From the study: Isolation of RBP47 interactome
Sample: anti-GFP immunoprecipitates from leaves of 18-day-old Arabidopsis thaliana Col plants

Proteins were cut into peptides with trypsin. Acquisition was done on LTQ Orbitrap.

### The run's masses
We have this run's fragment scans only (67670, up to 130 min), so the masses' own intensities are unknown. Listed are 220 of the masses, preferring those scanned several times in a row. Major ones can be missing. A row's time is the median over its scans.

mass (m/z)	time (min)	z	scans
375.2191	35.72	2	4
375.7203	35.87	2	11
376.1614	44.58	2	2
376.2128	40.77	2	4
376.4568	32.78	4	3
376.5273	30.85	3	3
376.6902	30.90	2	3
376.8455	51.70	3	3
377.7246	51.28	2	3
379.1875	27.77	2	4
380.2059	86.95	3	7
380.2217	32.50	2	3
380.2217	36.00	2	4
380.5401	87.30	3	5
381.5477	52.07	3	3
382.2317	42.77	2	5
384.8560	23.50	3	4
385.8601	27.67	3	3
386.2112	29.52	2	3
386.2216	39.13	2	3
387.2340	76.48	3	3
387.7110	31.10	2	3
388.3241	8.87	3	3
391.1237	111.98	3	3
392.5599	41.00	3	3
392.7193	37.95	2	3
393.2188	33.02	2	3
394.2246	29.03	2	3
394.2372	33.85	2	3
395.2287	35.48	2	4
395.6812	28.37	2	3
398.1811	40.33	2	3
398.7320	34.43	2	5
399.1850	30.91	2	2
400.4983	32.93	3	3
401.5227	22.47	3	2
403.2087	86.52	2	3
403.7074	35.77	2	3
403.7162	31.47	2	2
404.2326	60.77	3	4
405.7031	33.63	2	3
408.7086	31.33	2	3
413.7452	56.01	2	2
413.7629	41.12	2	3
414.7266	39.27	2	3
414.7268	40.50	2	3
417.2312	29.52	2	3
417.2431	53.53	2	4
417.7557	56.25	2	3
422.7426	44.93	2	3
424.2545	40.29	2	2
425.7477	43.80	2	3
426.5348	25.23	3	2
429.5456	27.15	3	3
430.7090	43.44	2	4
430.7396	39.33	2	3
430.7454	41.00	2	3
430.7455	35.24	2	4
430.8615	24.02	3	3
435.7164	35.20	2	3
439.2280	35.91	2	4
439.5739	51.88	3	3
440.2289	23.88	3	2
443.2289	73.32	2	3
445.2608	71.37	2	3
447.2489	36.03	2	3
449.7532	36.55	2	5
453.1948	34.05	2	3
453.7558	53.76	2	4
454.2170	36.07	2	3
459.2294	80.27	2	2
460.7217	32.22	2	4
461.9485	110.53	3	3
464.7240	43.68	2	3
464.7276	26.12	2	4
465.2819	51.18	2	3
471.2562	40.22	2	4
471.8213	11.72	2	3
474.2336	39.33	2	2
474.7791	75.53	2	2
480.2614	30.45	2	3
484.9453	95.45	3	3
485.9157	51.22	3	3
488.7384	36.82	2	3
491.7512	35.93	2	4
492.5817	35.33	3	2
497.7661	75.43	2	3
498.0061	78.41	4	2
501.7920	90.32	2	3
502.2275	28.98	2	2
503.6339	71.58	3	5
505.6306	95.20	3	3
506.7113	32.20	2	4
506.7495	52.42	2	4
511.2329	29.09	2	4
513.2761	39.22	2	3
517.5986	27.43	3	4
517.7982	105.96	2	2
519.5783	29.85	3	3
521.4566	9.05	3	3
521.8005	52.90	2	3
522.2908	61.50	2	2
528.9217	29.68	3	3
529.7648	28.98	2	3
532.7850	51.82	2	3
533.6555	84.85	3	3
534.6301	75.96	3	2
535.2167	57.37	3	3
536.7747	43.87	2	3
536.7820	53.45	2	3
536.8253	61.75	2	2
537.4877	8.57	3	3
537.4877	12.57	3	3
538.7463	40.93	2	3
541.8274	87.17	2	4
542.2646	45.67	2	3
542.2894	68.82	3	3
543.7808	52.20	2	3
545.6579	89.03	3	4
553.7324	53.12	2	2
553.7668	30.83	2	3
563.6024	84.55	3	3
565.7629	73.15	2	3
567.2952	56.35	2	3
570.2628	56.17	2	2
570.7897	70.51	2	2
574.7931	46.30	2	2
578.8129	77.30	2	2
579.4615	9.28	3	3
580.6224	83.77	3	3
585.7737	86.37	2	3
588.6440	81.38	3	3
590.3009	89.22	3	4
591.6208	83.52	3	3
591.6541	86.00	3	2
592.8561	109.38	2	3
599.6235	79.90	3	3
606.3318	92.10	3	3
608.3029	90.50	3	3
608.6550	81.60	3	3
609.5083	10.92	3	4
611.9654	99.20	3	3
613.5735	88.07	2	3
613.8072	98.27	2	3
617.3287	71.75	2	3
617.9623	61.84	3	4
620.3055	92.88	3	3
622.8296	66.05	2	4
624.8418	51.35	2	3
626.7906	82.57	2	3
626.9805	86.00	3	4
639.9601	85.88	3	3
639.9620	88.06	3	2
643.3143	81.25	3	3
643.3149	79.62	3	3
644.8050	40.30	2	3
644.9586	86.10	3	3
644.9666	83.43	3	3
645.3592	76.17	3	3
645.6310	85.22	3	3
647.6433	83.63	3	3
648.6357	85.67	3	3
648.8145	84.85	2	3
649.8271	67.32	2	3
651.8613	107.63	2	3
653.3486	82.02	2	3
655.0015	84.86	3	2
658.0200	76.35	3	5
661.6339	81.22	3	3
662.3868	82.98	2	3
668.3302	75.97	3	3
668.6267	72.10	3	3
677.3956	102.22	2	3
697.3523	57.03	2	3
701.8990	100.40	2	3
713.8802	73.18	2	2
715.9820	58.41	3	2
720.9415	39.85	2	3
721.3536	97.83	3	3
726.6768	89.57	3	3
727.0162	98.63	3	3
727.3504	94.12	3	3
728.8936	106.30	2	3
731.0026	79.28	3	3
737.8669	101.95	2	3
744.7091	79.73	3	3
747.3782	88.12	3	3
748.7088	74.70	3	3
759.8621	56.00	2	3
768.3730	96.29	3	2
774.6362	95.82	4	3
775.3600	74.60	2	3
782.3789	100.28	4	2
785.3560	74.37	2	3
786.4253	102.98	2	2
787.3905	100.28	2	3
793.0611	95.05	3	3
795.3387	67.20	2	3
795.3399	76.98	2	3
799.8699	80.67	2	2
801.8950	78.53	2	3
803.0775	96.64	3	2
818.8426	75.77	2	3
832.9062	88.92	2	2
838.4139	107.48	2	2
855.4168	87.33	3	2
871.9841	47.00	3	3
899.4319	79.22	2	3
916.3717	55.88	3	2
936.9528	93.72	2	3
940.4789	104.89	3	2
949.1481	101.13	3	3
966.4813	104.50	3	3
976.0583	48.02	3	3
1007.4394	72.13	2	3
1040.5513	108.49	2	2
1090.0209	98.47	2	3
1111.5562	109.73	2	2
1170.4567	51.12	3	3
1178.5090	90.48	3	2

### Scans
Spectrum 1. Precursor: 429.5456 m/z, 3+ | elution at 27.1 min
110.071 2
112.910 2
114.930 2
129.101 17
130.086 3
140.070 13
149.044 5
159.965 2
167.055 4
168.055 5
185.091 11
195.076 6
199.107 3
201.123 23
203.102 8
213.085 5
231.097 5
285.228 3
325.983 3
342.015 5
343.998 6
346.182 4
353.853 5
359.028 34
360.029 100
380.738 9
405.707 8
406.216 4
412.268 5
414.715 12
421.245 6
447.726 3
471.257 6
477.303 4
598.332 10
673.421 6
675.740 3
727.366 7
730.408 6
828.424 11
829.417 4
Leading candidate: ETDITEADHKK
Probability: 99%
Peak identities: 110.071 = H immonium | 129.101 = y1-H2O | 130.086 = y1-NH3 | 203.102 = a2 | 213.085 = b2-H2O | 231.097 = b2 | 405.707 = y7-H2O^2 | 412.268 = y3 | 414.715 = y7^2 | 471.257 = y8^2 | 598.332 = y5 | 828.424 = y7

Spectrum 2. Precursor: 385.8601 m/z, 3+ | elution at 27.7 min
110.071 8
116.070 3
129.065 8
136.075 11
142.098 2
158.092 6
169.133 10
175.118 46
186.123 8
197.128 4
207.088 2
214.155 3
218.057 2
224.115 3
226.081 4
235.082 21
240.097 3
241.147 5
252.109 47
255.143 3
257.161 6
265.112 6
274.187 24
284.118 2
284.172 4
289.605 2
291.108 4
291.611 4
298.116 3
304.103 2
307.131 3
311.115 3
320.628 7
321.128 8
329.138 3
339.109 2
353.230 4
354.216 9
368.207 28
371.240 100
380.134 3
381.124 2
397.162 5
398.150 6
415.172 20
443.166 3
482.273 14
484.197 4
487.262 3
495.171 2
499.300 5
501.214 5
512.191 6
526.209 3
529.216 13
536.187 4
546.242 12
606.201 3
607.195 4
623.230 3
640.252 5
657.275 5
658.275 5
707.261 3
Leading candidate: NHYNQQPVR
Probability: 99%
Peak identities: 110.071 = H immonium | 136.075 = Y immonium | 158.092 = y1-NH3 | 169.133 = int(PV-CO) | 175.118 = y1 | 186.123 = y3^2 | 197.128 = int(PV) | 224.115 = a2 | 235.082 = b2-NH3 | 252.109 = b2 | 257.161 = y2-NH3 | 265.112 = b4^2 | 274.187 = y2 | 320.628 = b5-NH3^2 | 329.138 = b5^2 | 353.230 = y3-H2O | 354.216 = y3-NH3 | 371.240 = y3 | 397.162 = b3-H2O | 398.150 = b3-NH3 | 415.172 = b3 | 482.273 = y4-NH3 | 499.300 = y4 | 512.191 = b4-NH3 | 529.216 = b4 | 640.252 = b5-NH3 | 657.275 = b5

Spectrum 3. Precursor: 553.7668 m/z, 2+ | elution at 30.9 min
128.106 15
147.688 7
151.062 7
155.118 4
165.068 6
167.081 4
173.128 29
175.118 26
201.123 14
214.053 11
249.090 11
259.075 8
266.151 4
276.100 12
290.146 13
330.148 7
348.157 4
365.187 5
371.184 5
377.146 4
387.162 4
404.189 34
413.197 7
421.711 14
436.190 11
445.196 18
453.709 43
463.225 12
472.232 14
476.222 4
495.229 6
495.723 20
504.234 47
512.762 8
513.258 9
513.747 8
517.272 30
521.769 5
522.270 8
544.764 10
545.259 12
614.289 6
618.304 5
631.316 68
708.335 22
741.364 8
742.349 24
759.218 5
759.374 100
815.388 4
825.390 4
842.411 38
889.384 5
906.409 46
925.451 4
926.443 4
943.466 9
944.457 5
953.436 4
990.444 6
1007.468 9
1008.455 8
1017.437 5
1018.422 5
Leading candidate: VTM[Oxidation]QNLNDR
Probability: 99%
Peak identities: 173.128 = a2 | 175.118 = y1 | 201.123 = b2 | 249.090 = int(TM[Oxidation]) | 276.100 = int(M[Oxidation]Q) | 290.146 = y2 | 330.148 = b3-H2O | 348.157 = b3 | 371.184 = y6-H2O^2 | 377.146 = int(TM[Oxidation]Q) | 387.162 = y3-NH3 | 404.189 = y3 | 421.711 = y7-CH4SO^2 | 445.196 = y7-NH3^2 | 453.709 = y7^2 | 472.232 = y8-CH4SO^2 | 495.229 = y8-H2O^2 | 495.723 = y8-NH3^2 | 504.234 = y8^2 | 517.272 = y4 | 521.769 = precursor-CH4SO^2 | 544.764 = precursor-H2O^2 | 545.259 = precursor-NH3^2 | 614.289 = y5-NH3 | 631.316 = y5 | 741.364 = y6-H2O | 742.349 = y6-NH3 | 759.374 = y6 | 842.411 = y7-CH4SO | 889.384 = y7-NH3 | 906.409 = y7

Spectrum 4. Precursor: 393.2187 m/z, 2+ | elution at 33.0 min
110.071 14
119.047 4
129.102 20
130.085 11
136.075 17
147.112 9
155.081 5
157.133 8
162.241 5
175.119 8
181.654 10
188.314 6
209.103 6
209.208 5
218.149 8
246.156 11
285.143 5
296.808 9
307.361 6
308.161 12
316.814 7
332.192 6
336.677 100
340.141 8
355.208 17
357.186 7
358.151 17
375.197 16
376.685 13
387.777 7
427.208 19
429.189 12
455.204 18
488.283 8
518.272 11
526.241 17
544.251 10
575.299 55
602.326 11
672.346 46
Leading candidate: LPGYHAK
Probability: 99%
Peak identities: 110.071 = H immonium | 129.102 = y1-H2O | 130.085 = y1-NH3 | 136.075 = Y immonium | 147.112 = y1 | 155.081 = int(PG) | 209.103 = int(HA) | 218.149 = y2 | 336.677 = y6^2 | 355.208 = y3 | 358.151 = int(GYH) | 429.189 = int(GYHA) | 455.204 = int(PGYH) | 518.272 = y4 | 526.241 = int(PGYHA) | 575.299 = y5 | 672.346 = y6

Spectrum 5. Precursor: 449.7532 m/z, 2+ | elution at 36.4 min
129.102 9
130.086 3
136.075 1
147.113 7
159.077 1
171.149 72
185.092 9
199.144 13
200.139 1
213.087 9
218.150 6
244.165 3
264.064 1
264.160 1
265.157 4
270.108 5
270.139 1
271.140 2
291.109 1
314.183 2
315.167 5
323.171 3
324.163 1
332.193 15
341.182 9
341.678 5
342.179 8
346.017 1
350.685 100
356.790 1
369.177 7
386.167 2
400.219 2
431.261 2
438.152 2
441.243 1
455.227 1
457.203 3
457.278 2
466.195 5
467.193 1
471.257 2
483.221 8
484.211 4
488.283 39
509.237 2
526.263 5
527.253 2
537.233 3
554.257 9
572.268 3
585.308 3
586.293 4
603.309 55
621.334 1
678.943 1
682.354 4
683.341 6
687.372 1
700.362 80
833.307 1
Leading candidate: VVPDGVNAK
Probability: 99%
Peak identities: 129.102 = y1-H2O | 130.086 = y1-NH3 | 147.113 = y1 | 171.149 = a2 | 185.092 = int(PD-CO) | 199.144 = b2 | 200.139 = y2-H2O | 213.087 = int(PD) | 218.150 = y2 | 270.108 = int(PDG) | 271.140 = int(GVN) | 314.183 = y3-H2O | 315.167 = y3-NH3 | 332.193 = y3 | 341.678 = y7-H2O^2 | 342.179 = int(GVNA) | 350.685 = y7^2 | 369.177 = int(VPDG) | 386.167 = int(DGVN) | 400.219 = y8^2 | 431.261 = y4 | 441.243 = precursor-NH3^2 | 471.257 = y5-NH3 | 483.221 = int(PDGVN) | 488.283 = y5 | 554.257 = int(PDGVNA) | 603.309 = y6 | 682.354 = y7-H2O | 683.341 = y7-NH3 | 700.362 = y7

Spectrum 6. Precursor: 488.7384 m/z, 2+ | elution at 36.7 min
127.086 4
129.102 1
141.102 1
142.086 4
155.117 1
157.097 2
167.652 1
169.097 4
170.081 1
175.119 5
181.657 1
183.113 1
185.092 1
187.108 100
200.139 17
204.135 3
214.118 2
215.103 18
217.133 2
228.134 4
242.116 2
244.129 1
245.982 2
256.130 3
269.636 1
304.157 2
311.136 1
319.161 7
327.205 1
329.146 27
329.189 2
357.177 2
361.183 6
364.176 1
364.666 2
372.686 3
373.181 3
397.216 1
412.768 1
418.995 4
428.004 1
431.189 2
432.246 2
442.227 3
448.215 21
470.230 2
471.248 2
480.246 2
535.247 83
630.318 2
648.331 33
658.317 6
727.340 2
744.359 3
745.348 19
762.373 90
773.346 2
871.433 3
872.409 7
Leading candidate: DVNLSSGER
Probability: 99%
Peak identities: 175.119 = y1 | 187.108 = a2 | 200.139 = int(NL-CO) | 214.118 = int(VN) | 215.103 = b2 | 228.134 = int(NL) | 311.136 = b3-H2O | 327.205 = int(VNL) | 329.146 = b3 | 361.183 = y3 | 372.686 = y7-H2O^2 | 373.181 = y7-NH3^2 | 431.189 = y4-NH3 | 442.227 = b4 | 448.215 = y4 | 535.247 = y5 | 630.318 = y6-H2O | 648.331 = y6 | 744.359 = y7-H2O | 745.348 = y7-NH3 | 762.373 = y7

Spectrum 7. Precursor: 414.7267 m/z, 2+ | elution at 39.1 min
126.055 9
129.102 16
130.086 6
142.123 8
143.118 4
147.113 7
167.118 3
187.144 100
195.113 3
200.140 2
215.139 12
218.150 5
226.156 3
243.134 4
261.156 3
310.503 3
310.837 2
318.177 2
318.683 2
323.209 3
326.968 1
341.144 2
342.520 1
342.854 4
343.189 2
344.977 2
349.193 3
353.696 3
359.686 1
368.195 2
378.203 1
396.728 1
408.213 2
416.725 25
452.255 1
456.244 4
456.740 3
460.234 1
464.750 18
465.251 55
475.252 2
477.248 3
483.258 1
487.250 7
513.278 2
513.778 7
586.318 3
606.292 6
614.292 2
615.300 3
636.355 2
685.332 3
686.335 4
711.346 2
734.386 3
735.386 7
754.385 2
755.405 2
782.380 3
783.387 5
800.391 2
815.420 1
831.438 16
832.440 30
Leading candidate: LEVPENK
Probability: 80%
Peak identities: 129.102 = y1-H2O | 130.086 = y1-NH3 | 147.113 = y1 | 215.139 = a2 | 243.134 = b2 | 261.156 = y2 | 487.250 = y4 | 586.318 = y5

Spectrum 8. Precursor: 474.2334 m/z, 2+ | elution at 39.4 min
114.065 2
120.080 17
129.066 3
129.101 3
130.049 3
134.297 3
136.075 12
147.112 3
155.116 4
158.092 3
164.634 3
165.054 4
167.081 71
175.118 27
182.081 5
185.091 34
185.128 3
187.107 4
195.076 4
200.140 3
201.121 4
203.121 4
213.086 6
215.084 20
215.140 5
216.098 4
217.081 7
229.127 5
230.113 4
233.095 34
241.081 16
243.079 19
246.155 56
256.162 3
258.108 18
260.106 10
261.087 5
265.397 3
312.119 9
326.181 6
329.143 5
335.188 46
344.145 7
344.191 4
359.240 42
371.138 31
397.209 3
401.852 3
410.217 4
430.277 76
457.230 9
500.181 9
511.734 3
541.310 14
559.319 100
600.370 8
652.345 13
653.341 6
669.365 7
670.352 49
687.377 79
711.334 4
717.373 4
Leading candidate: EMQEALAR
Probability: 99%
Peak identities: 158.092 = y1-NH3 | 175.118 = y1 | 185.128 = int(AL) | 229.127 = y2-NH3 | 230.113 = int(QE-CO) | 233.095 = a2 | 243.079 = b2-H2O | 246.155 = y2 | 258.108 = int(QE) | 260.106 = int(MQ) | 261.087 = b2 | 329.143 = int(QEA) | 335.188 = y6-H2O^2 | 344.191 = y6^2 | 359.240 = y3 | 371.138 = b3-H2O | 430.277 = y4 | 500.181 = b4-H2O | 541.310 = y5-H2O | 559.319 = y5 | 669.365 = y6-H2O | 670.352 = y6-NH3 | 687.377 = y6

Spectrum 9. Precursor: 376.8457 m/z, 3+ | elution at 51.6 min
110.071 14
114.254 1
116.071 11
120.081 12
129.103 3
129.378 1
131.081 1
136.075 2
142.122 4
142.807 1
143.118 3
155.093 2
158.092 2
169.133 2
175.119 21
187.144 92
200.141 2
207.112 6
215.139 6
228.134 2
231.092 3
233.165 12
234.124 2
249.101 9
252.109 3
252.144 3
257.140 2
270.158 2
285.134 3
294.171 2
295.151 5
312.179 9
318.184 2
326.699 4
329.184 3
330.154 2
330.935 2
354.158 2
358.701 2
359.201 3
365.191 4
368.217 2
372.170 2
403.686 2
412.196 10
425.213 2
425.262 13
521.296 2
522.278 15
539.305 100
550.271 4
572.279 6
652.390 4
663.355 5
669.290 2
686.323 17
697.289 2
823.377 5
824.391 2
Leading candidate: ASFHNFSYR
Probability: 99%
Peak identities: 110.071 = H immonium | 120.081 = F immonium | 131.081 = a2 | 136.075 = Y immonium | 158.092 = y1-NH3 | 175.119 = y1 | 403.686 = y6-NH3^2 | 412.196 = y6^2 | 425.213 = y3 | 572.279 = y4 | 669.290 = y5-NH3 | 686.323 = y5 | 823.377 = y6

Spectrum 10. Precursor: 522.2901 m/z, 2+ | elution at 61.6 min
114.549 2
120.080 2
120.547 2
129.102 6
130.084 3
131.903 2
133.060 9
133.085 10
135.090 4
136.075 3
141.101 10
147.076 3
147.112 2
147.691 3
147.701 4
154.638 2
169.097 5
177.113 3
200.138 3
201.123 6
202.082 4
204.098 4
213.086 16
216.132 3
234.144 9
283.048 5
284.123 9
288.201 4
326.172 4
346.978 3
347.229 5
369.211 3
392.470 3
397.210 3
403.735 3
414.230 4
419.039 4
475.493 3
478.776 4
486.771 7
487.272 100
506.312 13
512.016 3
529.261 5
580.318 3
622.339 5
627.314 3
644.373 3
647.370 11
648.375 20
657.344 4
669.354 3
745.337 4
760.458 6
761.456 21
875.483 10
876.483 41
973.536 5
Leading candidate: APDLSNVISK
Probability: 99%
Peak identities: 129.102 = y1-H2O | 130.084 = y1-NH3 | 141.101 = a2 | 147.112 = y1 | 169.097 = b2 | 216.132 = y2-H2O | 234.144 = y2 | 284.123 = b3 | 347.229 = y3 | 369.211 = a4 | 397.210 = b4 | 486.771 = y9^2 | 647.370 = y6 | 760.458 = y7 | 875.483 = y8

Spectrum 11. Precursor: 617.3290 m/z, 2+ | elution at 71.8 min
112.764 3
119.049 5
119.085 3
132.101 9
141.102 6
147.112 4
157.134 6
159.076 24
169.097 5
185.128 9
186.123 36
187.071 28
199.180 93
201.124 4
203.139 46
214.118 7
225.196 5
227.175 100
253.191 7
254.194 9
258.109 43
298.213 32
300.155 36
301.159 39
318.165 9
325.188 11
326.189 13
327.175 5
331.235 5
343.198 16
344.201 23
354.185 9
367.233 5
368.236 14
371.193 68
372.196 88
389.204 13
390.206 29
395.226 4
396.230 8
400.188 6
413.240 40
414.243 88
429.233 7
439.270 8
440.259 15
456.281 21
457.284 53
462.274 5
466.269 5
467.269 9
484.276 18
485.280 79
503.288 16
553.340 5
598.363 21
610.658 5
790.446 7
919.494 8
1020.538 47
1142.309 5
Leading candidate: NVTENTLMAIK
Probability: 90%
Peak identities: 147.112 = y1 | 186.123 = a2 | 214.118 = b2 | 331.235 = y3 | 462.274 = y4 | 790.446 = y7 | 919.494 = y8 | 1020.538 = y9

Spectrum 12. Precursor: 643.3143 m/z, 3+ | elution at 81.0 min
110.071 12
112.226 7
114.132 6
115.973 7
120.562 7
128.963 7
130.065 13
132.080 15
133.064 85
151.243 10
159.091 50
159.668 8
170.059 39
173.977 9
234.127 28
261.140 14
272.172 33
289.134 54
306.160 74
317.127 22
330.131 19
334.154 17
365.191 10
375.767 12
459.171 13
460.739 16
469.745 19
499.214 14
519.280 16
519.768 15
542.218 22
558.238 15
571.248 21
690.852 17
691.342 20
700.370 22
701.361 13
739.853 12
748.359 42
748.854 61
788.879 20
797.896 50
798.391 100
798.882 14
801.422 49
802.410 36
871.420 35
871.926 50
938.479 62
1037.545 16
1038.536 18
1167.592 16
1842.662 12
Leading candidate: WFVDDVEVHTAQTQPR
Probability: 99%
Peak identities: 110.071 = H immonium | 159.091 = W immonium | 272.172 = y2 | 306.160 = a2 | 330.131 = int(VDD) | 334.154 = b2 | 459.171 = int(DDVE) | 460.739 = y8-H2O^2 | 469.745 = y8^2 | 519.280 = y9^2 | 690.852 = y12^2 | 700.370 = y6 | 739.853 = y13-NH3^2 | 748.359 = y13^2 | 748.854 = y13^2 M+1 | 788.879 = y14-H2O^2 | 797.896 = y14^2 | 801.422 = y7 | 871.420 = y15^2 | 871.926 = y15^2 M+1 | 938.479 = y8 | 1037.545 = y9

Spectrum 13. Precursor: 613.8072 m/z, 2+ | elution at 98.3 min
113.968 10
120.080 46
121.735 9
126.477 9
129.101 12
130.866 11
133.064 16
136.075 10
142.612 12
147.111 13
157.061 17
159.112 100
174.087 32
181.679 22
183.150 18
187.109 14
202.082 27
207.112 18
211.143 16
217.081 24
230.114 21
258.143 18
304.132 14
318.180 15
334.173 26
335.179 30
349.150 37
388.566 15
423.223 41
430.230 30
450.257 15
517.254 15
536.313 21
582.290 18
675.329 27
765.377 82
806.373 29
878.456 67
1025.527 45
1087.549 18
Leading candidate: NSFINDIFEK
Probability: 99%
Peak identities: 120.080 = F immonium | 129.101 = y1-H2O | 147.111 = y1 | 174.087 = a2 | 202.082 = b2 | 258.143 = y2-H2O | 349.150 = b3 | 423.223 = y3 | 765.377 = y6 | 878.456 = y7 | 1025.527 = y8

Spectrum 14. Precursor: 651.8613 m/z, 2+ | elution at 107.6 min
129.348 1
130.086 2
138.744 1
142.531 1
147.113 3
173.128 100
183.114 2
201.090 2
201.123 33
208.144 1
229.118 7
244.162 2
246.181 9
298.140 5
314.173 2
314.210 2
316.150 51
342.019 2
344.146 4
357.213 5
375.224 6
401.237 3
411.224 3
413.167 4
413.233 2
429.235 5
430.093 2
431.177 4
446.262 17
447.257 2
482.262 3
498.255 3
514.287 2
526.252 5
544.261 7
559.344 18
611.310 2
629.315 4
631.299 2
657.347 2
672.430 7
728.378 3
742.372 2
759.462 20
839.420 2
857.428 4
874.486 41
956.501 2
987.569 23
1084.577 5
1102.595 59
Leading candidate: SLDLDSIIAEVK
Probability: 99%
Peak identities: 130.086 = y1-NH3 | 147.113 = y1 | 173.128 = a2 | 183.114 = b2-H2O | 201.123 = b2 | 229.118 = int(LD) | 246.181 = y2 | 298.140 = b3-H2O | 314.173 = int(IAE) | 316.150 = b3 | 344.146 = int(DLD) | 357.213 = y3-H2O | 375.224 = y3 | 401.237 = a4 | 411.224 = b4-H2O | 429.235 = b4 | 431.177 = int(DLDS) | 446.262 = y4 | 526.252 = b5-H2O | 544.261 = b5 | 559.344 = y5 | 631.299 = b6 | 672.430 = y6 | 759.462 = y7 | 874.486 = y8 | 987.569 = y9 | 1084.577 = y10-H2O | 1102.595 = y10

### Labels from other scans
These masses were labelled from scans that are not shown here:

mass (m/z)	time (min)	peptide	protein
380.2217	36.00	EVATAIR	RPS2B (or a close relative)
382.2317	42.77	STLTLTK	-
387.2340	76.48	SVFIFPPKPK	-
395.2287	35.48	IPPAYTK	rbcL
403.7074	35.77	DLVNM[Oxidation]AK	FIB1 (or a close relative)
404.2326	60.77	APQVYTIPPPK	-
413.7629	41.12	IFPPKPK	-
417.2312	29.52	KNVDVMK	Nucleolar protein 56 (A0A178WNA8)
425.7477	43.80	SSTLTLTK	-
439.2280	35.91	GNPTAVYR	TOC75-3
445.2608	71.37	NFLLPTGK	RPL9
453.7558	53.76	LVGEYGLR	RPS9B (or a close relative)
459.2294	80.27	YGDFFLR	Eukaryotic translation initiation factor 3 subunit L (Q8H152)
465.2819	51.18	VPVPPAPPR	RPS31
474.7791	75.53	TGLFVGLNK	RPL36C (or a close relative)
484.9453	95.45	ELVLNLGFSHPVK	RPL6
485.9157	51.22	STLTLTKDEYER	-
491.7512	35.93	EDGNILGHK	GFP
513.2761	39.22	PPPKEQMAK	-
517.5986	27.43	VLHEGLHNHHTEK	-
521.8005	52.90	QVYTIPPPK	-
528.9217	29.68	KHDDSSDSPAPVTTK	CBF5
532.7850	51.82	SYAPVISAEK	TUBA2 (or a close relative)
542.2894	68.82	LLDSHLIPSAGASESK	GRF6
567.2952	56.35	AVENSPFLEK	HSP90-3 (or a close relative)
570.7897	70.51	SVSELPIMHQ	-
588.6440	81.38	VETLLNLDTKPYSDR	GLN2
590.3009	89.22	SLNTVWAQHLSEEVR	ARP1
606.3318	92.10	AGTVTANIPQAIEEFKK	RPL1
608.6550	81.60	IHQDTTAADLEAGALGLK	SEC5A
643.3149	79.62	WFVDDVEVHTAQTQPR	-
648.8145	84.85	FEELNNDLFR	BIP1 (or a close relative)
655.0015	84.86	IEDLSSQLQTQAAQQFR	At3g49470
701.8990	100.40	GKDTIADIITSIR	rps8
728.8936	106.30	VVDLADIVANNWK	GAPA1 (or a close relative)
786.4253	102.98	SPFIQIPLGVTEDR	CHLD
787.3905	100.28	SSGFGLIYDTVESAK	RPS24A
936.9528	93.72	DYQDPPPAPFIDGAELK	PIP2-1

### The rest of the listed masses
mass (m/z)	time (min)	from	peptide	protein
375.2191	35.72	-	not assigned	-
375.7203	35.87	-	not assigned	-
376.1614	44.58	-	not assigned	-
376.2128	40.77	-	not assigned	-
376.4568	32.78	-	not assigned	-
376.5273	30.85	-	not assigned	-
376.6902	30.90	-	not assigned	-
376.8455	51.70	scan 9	ASFHNFSYR	BAG7
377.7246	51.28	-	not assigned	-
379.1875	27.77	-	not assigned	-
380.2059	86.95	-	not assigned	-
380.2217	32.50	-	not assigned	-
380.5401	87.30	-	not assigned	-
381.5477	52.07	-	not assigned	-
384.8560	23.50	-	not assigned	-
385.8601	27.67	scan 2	NHYNQQPVR	Expressed protein (Q9SL96)
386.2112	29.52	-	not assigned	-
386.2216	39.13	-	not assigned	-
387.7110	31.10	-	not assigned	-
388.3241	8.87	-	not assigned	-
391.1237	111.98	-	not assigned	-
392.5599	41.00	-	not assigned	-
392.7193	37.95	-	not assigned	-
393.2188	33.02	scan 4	LPGYHAK	ERD10 (or a close relative)
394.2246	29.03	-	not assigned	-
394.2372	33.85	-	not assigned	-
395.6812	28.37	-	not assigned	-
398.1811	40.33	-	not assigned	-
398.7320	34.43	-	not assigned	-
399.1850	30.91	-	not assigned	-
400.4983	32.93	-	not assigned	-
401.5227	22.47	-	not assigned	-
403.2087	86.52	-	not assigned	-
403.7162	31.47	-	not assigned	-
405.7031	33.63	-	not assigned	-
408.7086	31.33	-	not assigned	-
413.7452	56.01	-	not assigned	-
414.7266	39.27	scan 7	LEVPENK (uncertain)	At5g47190 (or a close relative), if the peptide is right
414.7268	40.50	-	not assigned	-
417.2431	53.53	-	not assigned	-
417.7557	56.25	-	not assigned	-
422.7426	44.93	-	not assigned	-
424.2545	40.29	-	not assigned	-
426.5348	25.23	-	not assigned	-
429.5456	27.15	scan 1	ETDITEADHKK	DEK3
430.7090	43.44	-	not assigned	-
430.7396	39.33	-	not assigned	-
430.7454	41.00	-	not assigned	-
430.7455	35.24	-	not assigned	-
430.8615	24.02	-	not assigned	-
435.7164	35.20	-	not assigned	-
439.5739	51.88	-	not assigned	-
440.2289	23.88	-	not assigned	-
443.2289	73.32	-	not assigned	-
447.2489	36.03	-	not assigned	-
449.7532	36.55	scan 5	VVPDGVNAK	RPL10A
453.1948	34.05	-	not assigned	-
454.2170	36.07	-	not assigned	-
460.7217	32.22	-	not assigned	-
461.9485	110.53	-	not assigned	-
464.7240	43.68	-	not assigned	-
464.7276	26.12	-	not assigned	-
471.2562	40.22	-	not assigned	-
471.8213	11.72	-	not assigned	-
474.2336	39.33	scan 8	EMQEALAR	Eukaryotic translation initiation factor 5B (A0A7G2E3E1)
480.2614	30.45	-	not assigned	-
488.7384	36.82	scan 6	DVNLSSGER	LEC (or a close relative)
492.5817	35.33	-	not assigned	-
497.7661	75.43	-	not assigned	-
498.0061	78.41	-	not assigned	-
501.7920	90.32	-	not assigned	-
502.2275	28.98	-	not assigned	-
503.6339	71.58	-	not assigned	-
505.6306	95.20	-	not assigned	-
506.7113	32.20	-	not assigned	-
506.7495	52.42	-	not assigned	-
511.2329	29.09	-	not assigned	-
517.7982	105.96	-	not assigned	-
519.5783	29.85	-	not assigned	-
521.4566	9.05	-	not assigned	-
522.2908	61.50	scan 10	APDLSNVISK	At3g12390
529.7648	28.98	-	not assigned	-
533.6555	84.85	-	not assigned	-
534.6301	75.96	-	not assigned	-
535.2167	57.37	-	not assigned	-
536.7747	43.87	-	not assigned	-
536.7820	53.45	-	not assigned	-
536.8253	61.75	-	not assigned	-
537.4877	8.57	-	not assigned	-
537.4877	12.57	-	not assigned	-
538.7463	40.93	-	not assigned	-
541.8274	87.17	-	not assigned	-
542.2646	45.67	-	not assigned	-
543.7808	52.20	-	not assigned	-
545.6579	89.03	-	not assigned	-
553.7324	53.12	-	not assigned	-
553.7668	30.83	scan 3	VTM[Oxidation]QNLNDR	KRT14 of Homo sapiens (or a close relative), a contaminant
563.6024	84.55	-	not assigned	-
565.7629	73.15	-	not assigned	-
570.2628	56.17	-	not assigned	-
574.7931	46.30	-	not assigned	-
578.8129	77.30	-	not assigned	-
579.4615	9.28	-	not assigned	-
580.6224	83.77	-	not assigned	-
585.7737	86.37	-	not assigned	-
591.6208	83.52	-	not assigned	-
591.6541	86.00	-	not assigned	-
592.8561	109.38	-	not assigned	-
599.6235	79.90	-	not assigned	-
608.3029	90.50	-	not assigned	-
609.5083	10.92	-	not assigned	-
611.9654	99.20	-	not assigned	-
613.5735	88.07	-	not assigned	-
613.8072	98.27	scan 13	NSFINDIFEK	At5g22880 (or a close relative)
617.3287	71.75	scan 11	NVTENTLMAIK	RPL24C
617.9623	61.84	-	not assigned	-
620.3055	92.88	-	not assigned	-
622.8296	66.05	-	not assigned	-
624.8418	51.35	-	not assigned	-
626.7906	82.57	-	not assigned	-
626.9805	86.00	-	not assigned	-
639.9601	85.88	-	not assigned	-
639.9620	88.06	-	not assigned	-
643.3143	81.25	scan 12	WFVDDVEVHTAQTQPR	-
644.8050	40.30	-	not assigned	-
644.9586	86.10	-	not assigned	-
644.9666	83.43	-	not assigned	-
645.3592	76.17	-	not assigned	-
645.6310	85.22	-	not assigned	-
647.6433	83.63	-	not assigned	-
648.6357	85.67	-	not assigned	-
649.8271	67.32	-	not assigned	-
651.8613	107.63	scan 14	SLDLDSIIAEVK	KRT1 of Homo sapiens (or a close relative), a contaminant
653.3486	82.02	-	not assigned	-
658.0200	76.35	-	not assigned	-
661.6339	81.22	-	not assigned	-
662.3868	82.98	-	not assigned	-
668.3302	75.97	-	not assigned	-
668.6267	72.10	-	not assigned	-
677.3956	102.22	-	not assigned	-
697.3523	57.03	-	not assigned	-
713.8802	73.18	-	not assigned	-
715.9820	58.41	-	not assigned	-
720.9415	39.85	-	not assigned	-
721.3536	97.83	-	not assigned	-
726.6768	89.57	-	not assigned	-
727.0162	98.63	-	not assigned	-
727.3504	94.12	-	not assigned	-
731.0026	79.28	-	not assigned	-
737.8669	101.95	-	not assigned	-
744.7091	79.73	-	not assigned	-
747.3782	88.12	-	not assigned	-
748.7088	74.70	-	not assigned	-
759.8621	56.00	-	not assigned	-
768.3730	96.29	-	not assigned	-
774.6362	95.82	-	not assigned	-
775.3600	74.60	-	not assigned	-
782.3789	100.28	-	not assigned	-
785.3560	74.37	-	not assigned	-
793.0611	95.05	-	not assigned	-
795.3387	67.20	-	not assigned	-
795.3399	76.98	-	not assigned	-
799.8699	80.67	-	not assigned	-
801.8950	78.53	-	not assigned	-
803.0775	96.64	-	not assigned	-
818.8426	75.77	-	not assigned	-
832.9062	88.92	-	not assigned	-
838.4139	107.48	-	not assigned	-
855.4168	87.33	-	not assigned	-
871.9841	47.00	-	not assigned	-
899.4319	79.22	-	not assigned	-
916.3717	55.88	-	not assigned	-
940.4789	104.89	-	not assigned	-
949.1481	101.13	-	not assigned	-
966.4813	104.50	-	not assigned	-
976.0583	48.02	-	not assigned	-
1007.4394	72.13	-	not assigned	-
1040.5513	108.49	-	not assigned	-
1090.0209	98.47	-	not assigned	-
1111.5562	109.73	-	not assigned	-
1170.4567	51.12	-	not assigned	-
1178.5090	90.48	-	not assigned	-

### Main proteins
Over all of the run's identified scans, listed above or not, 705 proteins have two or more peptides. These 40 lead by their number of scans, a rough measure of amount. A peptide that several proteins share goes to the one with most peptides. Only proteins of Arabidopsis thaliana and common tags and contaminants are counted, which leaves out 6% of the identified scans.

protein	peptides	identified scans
Keratin, type II cytoskeletal 1 (KRT1, P04264, Homo sapiens), a common contaminant	40	58
Eukaryotic translation initiation factor 5B (AT9943_LOCUS5686, A0A7G2E3E1)	36	47
Nucleolar protein 56 (At1g56110, A0A178WNA8)	30	43
Heat shock 70 kDa protein BIP1 (BIP1, Q9LKR3)	31	42
Clathrin heavy chain 1 (CHC1, Q0WNJ6)	37	40
Dynamin-2B (DRP2B, Q9LQ55)	33	38
Keratin, type I cytoskeletal 9 (KRT9, P35527, Homo sapiens), a common contaminant	25	38
Probable nucleolar protein 5-2 (NOP5-2, Q9MAB3)	28	36
ABC transporter F family member 4 (ABCF4, Q9M1H3)	26	36
SH3 domain-containing protein 1 (SH3P1, Q9C865)	26	36
Ribulose bisphosphate carboxylase/oxygenase activase, chloroplastic (RCA, P10896)	23	33
H/ACA ribonucleoprotein complex subunit 4 (CBF5, Q9LD90)	23	33
Glyceraldehyde-3-phosphate dehydrogenase GAPA1, chloroplastic (GAPA1, P25856)	20	33
Large ribosomal subunit protein uL6z/uL6y (RPL9B, P49209)	17	33
Large ribosomal subunit protein uL6c (RPL6, O23049)	17	32
Proline--tRNA ligase, cytoplasmic (At3g62120, Q9M1R2)	22	30
Green fluorescent protein (GFP, P42212, Aequorea victoria)	16	30
Phragmoplastin DRP1A (DRP1A, P42697)	27	29
DEAD-box ATP-dependent RNA helicase 5 (RH5, Q9C551)	19	29
ATP synthase subunit beta, chloroplastic (atpB, P19366)	19	29
Heat shock 70 kDa protein 7, chloroplastic (HSP70-7, Q9LTX9)	22	28
Large ribosomal subunit protein uL3z (ARP1, P17094)	21	26
SART-1 family protein DOT2 (DOT2, Q9LFE0)	20	26
Glyceraldehyde-3-phosphate dehydrogenase GAPC2, cytosolic (GAPC2, Q9FX54) (or a close relative)	18	26
COP1-interactive protein 1 (CIP1, F4JZY1)	24	25
Nucleolar protein (At1g63810, Q0WVM5)	24	25
Nucleolin 1 (NUCL1, Q9FVQ1)	19	25
ATP synthase subunit alpha, chloroplastic (atpA, P56757)	17	25
Ribulose bisphosphate carboxylase large chain (rbcL, O03042)	15	25
rRNA 2'-O-methyltransferase fibrillarin 1 (FIB1, Q9FEF8)	17	24
Tubulin beta-3 chain (TUBB3, Q9ASR0)	16	24
Heat shock 70 kDa protein 1 (HSP70-1, P22953)	15	24
PWWP domain-containing protein 3 (PDP3, Q9FNE4)	21	22
Coatomer subunit alpha-2 (At2g21390, Q9SJT9)	21	22
DnaJ and Myb-like DNA-binding domain-containing protein (ATGLSA1, F4J6A8)	20	22
Endoplasmin homolog (HSP90-7, Q9STX5)	19	22
Large ribosomal subunit protein uL4y (RPL4D, P49691)	15	22
Calponin-like domain protein (At1g20970, F4HWC3)	19	21
Heat shock protein 90-3 (HSP90-3, P51818)	17	21
Peroxidase 12 (PER12, Q96520)	14	21